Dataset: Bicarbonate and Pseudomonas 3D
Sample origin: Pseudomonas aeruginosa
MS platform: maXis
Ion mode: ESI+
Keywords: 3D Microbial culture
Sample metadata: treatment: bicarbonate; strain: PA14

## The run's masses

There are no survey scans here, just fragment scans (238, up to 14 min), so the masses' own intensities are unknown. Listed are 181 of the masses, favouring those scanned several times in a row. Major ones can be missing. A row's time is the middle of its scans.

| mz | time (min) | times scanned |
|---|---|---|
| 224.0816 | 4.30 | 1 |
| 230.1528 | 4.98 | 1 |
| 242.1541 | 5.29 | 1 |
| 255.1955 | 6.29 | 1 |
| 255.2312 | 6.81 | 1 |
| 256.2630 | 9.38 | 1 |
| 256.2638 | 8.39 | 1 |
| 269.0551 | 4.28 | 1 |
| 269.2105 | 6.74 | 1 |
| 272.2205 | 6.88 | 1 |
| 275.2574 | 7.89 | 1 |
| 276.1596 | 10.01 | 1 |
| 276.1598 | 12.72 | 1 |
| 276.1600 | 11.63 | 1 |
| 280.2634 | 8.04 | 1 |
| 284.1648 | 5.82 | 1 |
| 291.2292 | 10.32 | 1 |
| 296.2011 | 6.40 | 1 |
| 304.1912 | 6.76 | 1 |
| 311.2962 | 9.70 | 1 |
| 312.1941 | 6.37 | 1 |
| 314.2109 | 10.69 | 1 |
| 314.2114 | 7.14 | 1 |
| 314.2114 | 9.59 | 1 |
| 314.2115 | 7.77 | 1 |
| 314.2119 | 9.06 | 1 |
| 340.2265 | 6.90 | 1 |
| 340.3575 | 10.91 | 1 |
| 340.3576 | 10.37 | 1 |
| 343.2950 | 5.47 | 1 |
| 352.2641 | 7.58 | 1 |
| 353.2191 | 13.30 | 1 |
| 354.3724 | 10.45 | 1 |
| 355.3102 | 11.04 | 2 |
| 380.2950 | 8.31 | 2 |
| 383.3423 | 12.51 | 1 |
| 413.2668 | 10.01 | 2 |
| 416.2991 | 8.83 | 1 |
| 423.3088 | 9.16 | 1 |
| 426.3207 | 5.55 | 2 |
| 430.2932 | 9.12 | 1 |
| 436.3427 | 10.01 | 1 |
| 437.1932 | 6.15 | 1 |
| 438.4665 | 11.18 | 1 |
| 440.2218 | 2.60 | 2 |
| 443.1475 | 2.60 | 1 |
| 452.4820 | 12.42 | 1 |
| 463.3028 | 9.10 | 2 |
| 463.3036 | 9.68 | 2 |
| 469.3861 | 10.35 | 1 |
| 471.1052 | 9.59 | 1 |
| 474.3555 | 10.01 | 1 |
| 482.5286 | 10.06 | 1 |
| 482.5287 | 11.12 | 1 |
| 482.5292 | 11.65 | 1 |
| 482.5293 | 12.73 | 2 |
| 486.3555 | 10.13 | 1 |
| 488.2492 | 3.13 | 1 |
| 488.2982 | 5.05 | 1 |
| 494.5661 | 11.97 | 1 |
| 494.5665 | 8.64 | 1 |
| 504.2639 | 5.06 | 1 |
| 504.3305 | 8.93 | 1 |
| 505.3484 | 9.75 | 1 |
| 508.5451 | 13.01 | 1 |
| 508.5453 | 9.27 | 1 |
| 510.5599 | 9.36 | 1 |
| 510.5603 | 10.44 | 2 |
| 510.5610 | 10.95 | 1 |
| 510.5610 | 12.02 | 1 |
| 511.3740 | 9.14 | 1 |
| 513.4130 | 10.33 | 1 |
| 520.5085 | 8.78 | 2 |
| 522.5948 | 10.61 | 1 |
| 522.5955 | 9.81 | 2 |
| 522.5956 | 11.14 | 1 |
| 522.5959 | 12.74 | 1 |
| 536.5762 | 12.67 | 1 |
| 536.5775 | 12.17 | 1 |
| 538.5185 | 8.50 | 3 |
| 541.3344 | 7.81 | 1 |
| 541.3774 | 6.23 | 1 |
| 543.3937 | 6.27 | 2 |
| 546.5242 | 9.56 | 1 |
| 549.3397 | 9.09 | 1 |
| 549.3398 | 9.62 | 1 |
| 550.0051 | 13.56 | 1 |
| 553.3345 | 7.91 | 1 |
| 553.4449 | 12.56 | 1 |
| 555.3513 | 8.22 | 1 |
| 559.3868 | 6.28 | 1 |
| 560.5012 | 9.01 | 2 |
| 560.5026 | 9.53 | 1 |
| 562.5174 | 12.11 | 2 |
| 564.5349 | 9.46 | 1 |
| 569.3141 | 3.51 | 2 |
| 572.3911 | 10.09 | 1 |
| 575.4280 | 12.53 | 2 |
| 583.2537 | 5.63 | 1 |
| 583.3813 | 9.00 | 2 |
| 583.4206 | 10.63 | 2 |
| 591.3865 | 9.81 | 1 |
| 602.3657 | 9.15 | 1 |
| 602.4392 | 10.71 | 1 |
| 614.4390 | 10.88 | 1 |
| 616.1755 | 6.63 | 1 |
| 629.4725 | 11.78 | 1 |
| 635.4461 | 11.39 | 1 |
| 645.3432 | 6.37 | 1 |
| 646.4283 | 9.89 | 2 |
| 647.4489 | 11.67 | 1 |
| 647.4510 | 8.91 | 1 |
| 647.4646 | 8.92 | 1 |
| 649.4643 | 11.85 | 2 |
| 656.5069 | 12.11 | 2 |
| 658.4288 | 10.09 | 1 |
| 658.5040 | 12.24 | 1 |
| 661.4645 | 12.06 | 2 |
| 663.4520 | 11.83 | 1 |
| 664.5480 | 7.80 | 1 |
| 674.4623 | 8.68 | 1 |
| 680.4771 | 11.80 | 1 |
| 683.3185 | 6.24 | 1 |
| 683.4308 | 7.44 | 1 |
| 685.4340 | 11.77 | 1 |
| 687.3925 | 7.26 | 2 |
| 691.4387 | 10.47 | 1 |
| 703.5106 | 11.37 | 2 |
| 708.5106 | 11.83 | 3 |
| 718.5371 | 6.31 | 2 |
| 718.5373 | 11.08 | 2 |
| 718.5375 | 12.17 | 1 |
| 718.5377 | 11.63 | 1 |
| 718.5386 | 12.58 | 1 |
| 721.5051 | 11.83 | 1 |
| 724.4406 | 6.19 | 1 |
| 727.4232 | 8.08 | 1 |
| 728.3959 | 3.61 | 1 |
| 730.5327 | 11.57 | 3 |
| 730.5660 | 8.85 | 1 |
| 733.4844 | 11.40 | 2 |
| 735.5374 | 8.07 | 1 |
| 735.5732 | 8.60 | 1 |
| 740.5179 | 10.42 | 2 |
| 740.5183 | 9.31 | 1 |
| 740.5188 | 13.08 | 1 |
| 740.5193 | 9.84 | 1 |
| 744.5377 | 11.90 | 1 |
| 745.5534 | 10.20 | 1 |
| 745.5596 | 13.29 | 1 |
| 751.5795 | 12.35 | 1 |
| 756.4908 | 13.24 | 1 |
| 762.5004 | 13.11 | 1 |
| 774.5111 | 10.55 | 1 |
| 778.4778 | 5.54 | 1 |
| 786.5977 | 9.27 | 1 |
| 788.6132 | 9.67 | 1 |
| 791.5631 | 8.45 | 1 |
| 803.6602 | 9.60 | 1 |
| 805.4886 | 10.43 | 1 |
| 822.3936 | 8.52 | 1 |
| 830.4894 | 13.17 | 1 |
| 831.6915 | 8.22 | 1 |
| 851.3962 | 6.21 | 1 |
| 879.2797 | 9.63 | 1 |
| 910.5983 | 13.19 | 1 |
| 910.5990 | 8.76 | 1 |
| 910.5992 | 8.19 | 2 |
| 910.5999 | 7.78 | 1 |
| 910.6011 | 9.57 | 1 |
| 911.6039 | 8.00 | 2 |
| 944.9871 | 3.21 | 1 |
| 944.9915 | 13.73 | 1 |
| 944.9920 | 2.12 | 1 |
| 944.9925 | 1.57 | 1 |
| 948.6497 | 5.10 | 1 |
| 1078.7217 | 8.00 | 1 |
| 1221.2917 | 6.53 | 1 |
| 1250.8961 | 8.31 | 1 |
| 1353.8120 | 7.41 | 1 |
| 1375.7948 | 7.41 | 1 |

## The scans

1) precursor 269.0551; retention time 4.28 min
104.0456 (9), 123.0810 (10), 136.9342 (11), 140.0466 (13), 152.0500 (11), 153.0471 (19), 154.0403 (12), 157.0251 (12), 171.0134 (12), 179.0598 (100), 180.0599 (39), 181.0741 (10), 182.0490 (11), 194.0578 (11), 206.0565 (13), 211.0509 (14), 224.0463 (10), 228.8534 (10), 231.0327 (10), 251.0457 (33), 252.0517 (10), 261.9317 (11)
Precursor loses H2O to 251.0457. [M+H]+ of C14H8N2O4; probably Phenazine-1,6-dicarboxylic acid, O=C(O)c1cccc2nc3c(C(=O)O)cccc3nc12 or a near isomer.

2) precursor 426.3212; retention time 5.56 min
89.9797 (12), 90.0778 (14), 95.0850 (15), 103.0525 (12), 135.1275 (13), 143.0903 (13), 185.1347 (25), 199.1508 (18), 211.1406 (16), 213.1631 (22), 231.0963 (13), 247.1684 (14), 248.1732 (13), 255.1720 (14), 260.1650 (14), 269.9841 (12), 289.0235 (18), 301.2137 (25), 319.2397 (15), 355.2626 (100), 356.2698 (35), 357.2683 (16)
Assigned ions: 355.2626 C24H35O2+, 213.1631 C16H21+. [M+NH4]+ of C24H40O5; probably cholic acid, CC(CCC(=O)O)C1CCC2C3C(O)CC4CC(O)CCC4(C)C3CC(O)C12C or a near isomer. Some main peaks are unassigned, so the spectrum may be mixed.

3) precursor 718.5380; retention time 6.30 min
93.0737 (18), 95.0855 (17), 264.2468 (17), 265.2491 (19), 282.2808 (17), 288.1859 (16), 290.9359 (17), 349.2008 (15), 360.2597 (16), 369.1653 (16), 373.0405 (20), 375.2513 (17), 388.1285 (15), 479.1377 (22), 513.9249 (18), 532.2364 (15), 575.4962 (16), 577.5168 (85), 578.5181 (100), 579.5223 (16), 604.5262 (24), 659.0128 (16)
Assigned ions: 577.5168 C37H69O4+, 375.2513 C23H35O4+, 349.2008 C20H29O5+, 282.2808 C18H36NO+, 95.0855 C7H11+. [M+H]+ of PE 34:1, C39H76NO8P (rule-based lipid annotation).

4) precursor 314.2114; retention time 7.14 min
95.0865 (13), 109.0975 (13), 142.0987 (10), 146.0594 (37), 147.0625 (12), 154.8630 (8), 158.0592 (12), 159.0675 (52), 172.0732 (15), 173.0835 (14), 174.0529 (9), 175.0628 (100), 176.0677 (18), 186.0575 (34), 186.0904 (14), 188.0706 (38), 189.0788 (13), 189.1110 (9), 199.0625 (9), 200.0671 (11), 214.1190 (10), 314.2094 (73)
Assigned product ions: 188.0706 C11H10NO2+, 186.0904 C12H12NO+, 146.0594 C9H8NO+, 95.0865 C7H11+. Ion C20H28NO2+, likely [M+H]+ of C20H27NO2; structure open. Likely class: Quinolines and derivatives.
Candidates for C20H27NO2 [M+H]+, with the chance of each:
- 1-hydroxy-2-[(Z)-undec-4-enyl]quinolin-4-one, CCCCCCC=CCCCc1cc(=O)c2ccccc2n1O (0.22)
- 1-methoxy-3-methyl-2-[(E)-non-2-enyl]quinolin-4-one, CCCCCCC=CCc1c(C)c(=O)c2ccccc2n1OC (0.05)
- 2-((Z)-undec-4'-enyl)-4-hydroxyquinoline N-oxide, CCCCCCC=CCCCc1cc(O)c2ccccc2[n+]1[O-] (0.04)
- other (0.69)

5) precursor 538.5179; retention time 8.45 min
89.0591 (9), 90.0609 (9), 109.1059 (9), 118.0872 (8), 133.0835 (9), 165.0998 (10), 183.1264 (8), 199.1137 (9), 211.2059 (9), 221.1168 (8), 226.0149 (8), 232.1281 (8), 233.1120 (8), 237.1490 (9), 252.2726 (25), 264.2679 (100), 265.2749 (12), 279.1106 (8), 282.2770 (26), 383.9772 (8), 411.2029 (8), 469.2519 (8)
Assigned product ions: 282.2770 C18H36NO+, 264.2679 C18H34N+. Cer 18:1;O2/16:0, C34H67NO3, [M+H]+; ceramide by its class-specific fragments.

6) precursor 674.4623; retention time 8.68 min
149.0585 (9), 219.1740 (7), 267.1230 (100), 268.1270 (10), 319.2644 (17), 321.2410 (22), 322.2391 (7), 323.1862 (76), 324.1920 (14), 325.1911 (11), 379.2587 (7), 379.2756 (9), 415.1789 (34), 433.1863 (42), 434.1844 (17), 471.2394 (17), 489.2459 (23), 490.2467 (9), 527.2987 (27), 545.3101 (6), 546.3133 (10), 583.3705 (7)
Assigned product ions: 489.2459 C27H37O8+, 433.1863 C23H29O8+, 323.1862 C18H27O5+, 321.2410 C20H33O3+, 319.2644 C21H35O2+, 267.1230 C14H19O5+. Likely CC(C)(C)c1cc(CCC(=O)OCC(CO)(CO)COC(=O)CCc2cc(C(C)(C)C)c(O)c(C(C)(C)C)c2)cc(C(C)(C)C)c1O (C39H60O8, [M+NH4]+).
Candidates for C39H60O8 [M+NH4]+, with the chance of each:
- CC(C)(C)c1cc(CCC(=O)OCC(CO)(CO)COC(=O)CCc2cc(C(C)(C)C)c(O)c(C(C)(C)C)c2)cc(C(C)(C)C)c1O (0.75)
- other (0.25)

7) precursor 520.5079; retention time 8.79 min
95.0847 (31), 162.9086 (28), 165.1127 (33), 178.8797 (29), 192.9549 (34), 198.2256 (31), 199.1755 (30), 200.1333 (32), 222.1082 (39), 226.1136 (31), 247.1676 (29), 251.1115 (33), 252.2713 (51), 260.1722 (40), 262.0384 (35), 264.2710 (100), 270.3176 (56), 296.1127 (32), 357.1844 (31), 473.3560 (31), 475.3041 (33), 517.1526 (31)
Lipid: Cer 18:1;O2/16:0 (C34H67NO3, [M+H-H2O]+). Double-bond positions are not determined.

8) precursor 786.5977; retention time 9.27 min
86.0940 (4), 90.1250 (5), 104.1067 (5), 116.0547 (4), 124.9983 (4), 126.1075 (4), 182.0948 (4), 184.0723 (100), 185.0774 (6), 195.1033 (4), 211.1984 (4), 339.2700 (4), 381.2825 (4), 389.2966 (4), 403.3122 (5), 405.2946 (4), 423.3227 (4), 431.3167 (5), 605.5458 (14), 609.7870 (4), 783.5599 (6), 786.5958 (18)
PC 36:2, C44H84NO8P, [M+H]+; phosphatidylcholine by its class-specific fragments. Sum composition; the individual chains are not resolved.

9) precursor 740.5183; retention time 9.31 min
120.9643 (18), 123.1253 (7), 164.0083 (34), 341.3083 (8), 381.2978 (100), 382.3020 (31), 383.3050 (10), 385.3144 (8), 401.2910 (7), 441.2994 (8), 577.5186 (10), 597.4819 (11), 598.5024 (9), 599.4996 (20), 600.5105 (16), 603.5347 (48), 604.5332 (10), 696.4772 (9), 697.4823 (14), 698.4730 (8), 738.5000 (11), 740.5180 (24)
Precursor loses C2H8NO4P to 599.4996. A weak lead: PE 36:4, C41H74NO8P, [M+H]+. This scan alone may not settle the call.

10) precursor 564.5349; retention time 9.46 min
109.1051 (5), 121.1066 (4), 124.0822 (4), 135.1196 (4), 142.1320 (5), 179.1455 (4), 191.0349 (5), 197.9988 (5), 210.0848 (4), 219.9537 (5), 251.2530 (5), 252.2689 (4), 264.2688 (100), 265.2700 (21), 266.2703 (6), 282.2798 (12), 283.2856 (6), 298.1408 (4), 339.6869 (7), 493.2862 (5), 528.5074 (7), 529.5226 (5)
Assigned product ions: 282.2798 C18H36NO+, 264.2688 C18H34N+, 252.2689 C17H34N+. Cer 18:1;O2/18:1, C36H69NO3, [M+H]+; ceramide by its class-specific fragments. Double-bond positions are not determined.

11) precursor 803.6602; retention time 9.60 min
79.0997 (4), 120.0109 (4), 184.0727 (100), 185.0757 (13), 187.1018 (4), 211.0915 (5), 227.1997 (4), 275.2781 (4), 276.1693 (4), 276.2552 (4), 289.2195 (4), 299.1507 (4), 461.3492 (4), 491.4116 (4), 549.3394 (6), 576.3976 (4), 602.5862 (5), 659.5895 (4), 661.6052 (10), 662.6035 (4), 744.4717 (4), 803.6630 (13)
Assigned ions: 602.5862 C40H76NO2+, 576.3976 C30H59NO7P+, 184.0727 C5H15NO4P+. A weak lead: SM 40:1;O3, C45H91N2O7P, [M+H]+.

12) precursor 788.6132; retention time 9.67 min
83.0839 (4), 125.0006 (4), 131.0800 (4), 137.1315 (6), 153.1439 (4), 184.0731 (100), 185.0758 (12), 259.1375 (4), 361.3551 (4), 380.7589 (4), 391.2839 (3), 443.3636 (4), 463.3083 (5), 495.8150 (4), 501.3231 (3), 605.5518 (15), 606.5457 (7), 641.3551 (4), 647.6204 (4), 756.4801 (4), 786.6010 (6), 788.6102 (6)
Fragments: 605.5518 C39H73O4+, 184.0731 C5H15NO4P+. phosphatidylcholine; PC 36:1; C44H86NO8P; [M+H]+. Sum composition; the individual chains are not resolved.

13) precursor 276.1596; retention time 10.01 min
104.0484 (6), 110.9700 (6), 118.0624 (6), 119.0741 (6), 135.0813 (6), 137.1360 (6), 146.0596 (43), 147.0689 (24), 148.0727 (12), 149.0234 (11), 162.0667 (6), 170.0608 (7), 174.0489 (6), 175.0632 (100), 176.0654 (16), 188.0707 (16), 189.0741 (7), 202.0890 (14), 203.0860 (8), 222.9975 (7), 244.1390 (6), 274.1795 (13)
Ion C16H22NO3+, likely [M+H]+ of C16H21NO3; structure open.

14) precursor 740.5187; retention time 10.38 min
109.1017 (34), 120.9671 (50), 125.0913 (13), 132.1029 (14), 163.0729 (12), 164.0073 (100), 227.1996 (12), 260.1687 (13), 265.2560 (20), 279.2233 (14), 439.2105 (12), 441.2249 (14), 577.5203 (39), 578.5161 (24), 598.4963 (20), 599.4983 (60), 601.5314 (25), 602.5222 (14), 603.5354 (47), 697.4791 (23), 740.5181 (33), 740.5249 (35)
Precursor loses C2H8NO4P to 599.4983. Fragment formulas: 599.4983 C37H68NaO4+, 164.0073 C2H8NNaO4P+, 120.9671 C2H2O4P+, 109.1017 C8H13+. Ion C39H76NNaO8P+, likely [M+Na]+ of C39H76NO8P; structure open. Likely class: Glycerophospholipids.

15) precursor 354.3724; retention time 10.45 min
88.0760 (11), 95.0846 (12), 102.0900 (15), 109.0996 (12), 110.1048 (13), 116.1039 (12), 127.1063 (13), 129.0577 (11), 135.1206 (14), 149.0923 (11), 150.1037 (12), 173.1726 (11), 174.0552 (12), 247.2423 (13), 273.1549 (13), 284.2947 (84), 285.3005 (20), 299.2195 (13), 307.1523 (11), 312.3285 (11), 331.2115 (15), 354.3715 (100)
Assigned ions: 284.2947 C18H38NO+, 102.0900 C5H12NO+, 95.0846 C7H11+. Ion C23H48NO+, likely [M+H]+ of C23H47NO; structure open.

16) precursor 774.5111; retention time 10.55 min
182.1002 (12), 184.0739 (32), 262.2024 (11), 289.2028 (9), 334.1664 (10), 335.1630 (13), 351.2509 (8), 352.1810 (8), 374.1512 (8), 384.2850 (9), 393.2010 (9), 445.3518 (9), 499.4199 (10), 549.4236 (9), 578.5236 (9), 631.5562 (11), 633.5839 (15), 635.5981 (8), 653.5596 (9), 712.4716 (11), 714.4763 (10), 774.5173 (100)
[M+H]+ of PC 36:8, C44H72NO8P (rule-based lipid annotation). Sum composition; the individual chains are not resolved.

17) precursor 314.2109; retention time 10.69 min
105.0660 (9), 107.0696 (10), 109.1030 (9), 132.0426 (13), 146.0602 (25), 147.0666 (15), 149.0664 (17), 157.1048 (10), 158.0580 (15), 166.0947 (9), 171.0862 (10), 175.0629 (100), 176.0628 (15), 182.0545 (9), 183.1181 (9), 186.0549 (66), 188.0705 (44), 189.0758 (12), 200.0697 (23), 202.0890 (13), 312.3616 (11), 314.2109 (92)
Assigned ions: 188.0705 C11H10NO2+, 186.0549 C11H8NO2+. Ion C20H28NO2+, likely [M+H]+ of C20H27NO2; structure open. Likely class: Quinolines and derivatives.

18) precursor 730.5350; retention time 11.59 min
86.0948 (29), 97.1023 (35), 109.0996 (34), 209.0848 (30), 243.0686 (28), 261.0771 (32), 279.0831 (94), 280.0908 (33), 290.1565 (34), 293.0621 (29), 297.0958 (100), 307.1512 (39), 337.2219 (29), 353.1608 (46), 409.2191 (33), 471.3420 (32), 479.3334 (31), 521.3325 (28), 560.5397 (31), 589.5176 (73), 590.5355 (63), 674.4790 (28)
Fragments: 589.5176 C38H69O4+, 307.1512 C17H23O5+, 261.0771 C14H13O5+. PE 35:2, C40H76NO8P, [M+H]+; phosphatidylethanolamine by its class-specific fragments.

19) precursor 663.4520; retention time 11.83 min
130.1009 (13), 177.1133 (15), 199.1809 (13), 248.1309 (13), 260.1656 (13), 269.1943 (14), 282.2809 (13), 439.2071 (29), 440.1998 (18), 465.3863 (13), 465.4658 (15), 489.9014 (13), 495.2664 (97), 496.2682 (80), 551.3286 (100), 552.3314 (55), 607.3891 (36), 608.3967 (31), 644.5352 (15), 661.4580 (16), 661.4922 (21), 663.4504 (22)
Precursor loses C4H8 to 607.3891. Fragments: 607.3891 C38H56O4P+, 551.3286 C34H48O4P+, 495.2664 C30H40O4P+. Tentatively Tris(2,4-di-tert-butylphenyl)phosphate, CC(C)(C)c1ccc(OP(=O)(Oc2ccc(C(C)(C)C)cc2C(C)(C)C)Oc2ccc(C(C)(C)C)cc2C(C)(C)C)c(C(C)(C)C)c1 or a related isomer (C42H63O4P, [M+H]+).

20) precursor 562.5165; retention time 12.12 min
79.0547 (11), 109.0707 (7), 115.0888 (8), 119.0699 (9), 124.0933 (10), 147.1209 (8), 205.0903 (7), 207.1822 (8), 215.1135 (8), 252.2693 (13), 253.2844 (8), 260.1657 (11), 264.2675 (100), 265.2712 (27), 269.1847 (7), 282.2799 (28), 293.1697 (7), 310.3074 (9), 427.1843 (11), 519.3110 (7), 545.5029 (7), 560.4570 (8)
Assigned product ions: 282.2799 C18H36NO+, 264.2675 C18H34N+. Cer 18:1;O2/18:2, C36H67NO3, [M+H]+; ceramide by its class-specific fragments. Double-bond positions are not determined.

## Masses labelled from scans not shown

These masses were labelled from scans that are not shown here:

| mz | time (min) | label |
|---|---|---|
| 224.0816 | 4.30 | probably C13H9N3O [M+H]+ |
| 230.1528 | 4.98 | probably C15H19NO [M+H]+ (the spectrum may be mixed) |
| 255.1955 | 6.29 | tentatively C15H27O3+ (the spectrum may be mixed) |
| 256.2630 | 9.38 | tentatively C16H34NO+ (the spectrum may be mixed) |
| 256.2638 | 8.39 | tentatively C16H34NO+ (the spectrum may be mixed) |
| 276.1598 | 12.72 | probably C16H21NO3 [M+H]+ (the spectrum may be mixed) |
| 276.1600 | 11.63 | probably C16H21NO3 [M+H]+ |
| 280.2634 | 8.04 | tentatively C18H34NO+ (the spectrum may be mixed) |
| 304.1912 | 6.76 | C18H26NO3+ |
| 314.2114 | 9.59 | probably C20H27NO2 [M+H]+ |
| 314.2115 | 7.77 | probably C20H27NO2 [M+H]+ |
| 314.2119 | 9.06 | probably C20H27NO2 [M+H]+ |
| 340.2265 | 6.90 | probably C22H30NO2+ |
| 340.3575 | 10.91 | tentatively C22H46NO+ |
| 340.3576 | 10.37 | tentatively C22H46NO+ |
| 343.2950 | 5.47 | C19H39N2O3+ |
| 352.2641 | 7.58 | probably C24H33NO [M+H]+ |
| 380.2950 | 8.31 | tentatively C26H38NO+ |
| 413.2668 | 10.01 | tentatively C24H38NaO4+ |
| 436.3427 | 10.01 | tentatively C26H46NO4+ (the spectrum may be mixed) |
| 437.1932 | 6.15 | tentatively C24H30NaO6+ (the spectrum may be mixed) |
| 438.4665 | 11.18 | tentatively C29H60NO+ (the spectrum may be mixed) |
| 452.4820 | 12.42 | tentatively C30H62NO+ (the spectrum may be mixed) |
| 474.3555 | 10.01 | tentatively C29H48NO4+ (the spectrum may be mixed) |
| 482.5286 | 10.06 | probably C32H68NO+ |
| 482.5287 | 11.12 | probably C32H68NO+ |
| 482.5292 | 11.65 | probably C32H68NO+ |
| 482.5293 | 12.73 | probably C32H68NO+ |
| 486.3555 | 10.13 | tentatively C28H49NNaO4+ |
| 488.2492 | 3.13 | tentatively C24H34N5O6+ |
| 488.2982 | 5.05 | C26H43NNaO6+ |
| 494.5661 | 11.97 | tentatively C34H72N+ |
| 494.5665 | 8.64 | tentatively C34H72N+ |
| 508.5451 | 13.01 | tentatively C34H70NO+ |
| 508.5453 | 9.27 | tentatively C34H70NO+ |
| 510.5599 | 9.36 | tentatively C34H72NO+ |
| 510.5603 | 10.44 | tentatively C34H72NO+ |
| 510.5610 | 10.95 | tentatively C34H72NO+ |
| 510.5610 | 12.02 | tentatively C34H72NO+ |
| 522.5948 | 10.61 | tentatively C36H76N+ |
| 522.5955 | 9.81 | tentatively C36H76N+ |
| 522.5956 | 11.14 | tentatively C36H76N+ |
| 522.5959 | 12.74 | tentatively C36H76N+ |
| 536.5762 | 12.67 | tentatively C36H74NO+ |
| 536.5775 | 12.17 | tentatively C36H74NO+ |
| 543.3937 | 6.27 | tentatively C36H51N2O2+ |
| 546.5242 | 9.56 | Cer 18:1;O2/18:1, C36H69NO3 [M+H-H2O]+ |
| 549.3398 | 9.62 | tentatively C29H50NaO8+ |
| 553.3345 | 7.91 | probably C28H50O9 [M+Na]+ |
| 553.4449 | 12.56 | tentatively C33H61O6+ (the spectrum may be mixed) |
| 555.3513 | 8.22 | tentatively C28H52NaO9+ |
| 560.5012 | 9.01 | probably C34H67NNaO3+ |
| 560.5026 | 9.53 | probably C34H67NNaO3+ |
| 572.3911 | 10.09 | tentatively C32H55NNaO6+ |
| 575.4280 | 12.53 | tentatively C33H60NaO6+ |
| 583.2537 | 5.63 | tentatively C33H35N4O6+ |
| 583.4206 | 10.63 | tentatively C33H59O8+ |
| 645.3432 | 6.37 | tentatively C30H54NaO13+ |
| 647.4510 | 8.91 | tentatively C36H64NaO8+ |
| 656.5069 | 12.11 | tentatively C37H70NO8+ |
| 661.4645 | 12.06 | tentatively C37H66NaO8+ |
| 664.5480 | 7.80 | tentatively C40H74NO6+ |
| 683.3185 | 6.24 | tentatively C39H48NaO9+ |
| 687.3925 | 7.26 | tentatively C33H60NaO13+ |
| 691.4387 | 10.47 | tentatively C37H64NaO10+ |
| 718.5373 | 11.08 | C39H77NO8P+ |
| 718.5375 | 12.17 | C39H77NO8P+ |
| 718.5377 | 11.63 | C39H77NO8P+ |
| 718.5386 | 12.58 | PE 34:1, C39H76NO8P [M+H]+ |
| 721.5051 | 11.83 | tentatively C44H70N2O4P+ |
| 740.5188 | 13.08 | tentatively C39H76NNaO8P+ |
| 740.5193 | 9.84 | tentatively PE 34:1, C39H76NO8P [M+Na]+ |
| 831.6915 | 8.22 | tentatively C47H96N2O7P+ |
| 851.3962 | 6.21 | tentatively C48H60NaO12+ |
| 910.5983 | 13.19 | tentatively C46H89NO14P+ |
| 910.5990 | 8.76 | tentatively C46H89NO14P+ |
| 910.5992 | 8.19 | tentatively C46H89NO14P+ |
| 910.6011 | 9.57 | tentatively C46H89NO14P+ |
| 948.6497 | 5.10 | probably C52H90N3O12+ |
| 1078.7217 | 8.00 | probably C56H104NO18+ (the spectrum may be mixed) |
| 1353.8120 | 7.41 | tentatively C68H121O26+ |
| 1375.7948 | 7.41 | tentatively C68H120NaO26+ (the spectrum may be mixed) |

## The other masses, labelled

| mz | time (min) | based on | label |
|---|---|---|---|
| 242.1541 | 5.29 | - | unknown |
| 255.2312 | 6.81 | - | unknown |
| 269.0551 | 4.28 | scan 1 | likely Phenazine-1,6-dicarboxylic acid or an isomer, C14H8N2O4 [M+H]+ |
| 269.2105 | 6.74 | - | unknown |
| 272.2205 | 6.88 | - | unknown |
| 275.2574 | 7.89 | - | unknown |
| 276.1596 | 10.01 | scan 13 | probably C16H21NO3 [M+H]+ |
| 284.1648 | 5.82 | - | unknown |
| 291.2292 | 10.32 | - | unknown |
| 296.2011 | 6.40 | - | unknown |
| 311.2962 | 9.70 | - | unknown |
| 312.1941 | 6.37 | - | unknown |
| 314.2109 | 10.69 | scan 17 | probably C20H27NO2 [M+H]+ |
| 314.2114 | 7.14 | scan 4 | probably C20H27NO2 [M+H]+ |
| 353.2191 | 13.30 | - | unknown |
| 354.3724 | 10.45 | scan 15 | probably C23H47NO [M+H]+ |
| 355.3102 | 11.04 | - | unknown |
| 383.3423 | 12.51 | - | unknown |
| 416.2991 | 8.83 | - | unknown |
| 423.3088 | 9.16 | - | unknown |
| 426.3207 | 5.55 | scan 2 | likely cholic acid or an isomer, C24H40O5 [M+NH4]+ (the spectrum may be mixed) |
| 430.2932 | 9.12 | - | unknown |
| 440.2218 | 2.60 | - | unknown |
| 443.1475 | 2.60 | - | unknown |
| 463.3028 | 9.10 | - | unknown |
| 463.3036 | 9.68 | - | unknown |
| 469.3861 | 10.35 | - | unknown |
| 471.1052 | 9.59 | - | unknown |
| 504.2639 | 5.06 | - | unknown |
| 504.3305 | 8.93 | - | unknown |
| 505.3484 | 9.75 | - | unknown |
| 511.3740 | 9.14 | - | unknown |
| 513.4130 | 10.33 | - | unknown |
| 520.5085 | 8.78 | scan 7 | Cer 18:1;O2/16:0, C34H67NO3 [M+H-H2O]+ |
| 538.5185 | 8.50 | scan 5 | Cer 18:1;O2/16:0, C34H67NO3 [M+H]+ |
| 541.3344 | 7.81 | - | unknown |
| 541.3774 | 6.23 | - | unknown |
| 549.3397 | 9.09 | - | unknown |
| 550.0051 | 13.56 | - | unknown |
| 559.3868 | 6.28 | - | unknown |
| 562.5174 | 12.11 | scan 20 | Cer 18:1;O2/18:2, C36H67NO3 [M+H]+ |
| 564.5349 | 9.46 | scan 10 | Cer 18:1;O2/18:1, C36H69NO3 [M+H]+ |
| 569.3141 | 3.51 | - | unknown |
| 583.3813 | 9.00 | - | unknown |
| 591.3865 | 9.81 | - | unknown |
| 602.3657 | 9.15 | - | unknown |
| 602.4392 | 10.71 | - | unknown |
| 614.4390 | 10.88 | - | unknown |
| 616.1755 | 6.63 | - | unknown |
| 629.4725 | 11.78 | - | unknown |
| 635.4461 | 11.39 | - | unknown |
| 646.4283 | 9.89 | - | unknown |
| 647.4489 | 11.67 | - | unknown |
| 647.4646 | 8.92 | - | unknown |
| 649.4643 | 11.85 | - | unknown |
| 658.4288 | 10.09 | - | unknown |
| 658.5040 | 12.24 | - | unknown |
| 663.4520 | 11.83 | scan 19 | tentatively Tris(2,4-di-tert-butylphenyl)phosphate or an isomer, C42H63O4P [M+H]+, usually a lab contaminant |
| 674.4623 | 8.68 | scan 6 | likely CC(C)(C)c1cc(CCC(=O)OCC(CO)(CO)COC(=O)CCc2cc(C(C)(C)C)c(O)c(C(C)(C)C)c2)cc(C(C)(C)C)c1O, C39H60O8 [M+NH4]+, usually a lab contaminant |
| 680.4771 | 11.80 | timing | probably [M+NH4]+ of the molecule that gives 663.4520 (tentatively Tris(2,4-di-tert-butylphenyl)phosphate or an isomer), usually a lab contaminant |
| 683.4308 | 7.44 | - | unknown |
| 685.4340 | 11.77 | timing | probably [M+Na]+ of the molecule that gives 663.4520 (tentatively Tris(2,4-di-tert-butylphenyl)phosphate or an isomer), usually a lab contaminant |
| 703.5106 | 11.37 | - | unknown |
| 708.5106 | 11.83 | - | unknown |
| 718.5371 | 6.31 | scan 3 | PE 34:1, C39H76NO8P [M+H]+ |
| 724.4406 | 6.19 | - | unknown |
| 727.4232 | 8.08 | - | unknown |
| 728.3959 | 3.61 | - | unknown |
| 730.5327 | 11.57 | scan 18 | PE 35:2, C40H76NO8P [M+H]+ |
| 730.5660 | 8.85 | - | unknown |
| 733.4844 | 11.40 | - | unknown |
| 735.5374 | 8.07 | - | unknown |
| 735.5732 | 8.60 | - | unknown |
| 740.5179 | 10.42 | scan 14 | probably C39H76NO8P [M+Na]+ |
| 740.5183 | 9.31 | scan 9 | tentatively PE 36:4, C41H74NO8P [M+H]+ |
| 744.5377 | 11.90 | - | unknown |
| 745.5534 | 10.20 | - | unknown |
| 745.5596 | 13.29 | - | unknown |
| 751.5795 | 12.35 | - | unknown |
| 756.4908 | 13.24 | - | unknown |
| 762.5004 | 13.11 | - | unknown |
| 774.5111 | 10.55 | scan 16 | PC 36:8, C44H72NO8P [M+H]+ |
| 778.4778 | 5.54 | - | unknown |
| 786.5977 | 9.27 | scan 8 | PC 36:2, C44H84NO8P [M+H]+ |
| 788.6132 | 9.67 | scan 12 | PC 36:1, C44H86NO8P [M+H]+ |
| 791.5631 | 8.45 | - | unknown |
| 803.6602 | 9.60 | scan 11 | tentatively SM 40:1;O3, C45H91N2O7P [M+H]+ |
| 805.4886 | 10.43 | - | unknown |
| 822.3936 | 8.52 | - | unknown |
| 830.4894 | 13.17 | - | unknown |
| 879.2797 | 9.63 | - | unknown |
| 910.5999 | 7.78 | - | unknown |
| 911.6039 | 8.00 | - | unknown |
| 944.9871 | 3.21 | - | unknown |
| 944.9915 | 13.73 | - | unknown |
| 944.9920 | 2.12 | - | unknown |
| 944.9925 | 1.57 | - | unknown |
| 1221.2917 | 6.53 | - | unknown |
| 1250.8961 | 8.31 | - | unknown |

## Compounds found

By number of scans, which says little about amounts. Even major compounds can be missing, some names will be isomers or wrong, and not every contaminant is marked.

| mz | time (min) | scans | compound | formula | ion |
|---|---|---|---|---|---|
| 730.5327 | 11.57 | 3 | PE 35:2 | C40H76NO8P | [M+H]+ |
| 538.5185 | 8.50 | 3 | Cer 18:1;O2/16:0 | C34H67NO3 | [M+H]+ |
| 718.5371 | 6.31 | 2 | PE 34:1 | C39H76NO8P | [M+H]+ |
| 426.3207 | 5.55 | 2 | likely cholic acid or an isomer (the spectrum may be mixed) | C24H40O5 | [M+NH4]+ |
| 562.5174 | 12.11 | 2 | Cer 18:1;O2/18:2 | C36H67NO3 | [M+H]+ |
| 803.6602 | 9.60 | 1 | tentatively SM 40:1;O3 | C45H91N2O7P | [M+H]+ |
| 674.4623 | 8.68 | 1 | likely CC(C)(C)c1cc(CCC(=O)OCC(CO)(CO)COC(=O)CCc2cc(C(C)(C)C)c(O)c(C(C)(C)C)c2)cc(C(C)(C)C)c1O, usually a lab contaminant | C39H60O8 | [M+NH4]+ |
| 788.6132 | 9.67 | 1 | PC 36:1 | C44H86NO8P | [M+H]+ |
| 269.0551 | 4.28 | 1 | likely Phenazine-1,6-dicarboxylic acid or an isomer | C14H8N2O4 | [M+H]+ |
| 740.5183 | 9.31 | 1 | tentatively PE 36:4 | C41H74NO8P | [M+H]+ |
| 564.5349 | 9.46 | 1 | Cer 18:1;O2/18:1 | C36H69NO3 | [M+H]+ |
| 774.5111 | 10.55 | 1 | PC 36:8 | C44H72NO8P | [M+H]+ |
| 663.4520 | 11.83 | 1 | tentatively Tris(2,4-di-tert-butylphenyl)phosphate or an isomer, usually a lab contaminant | C42H63O4P | [M+H]+ |
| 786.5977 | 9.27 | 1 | PC 36:2 | C44H84NO8P | [M+H]+ |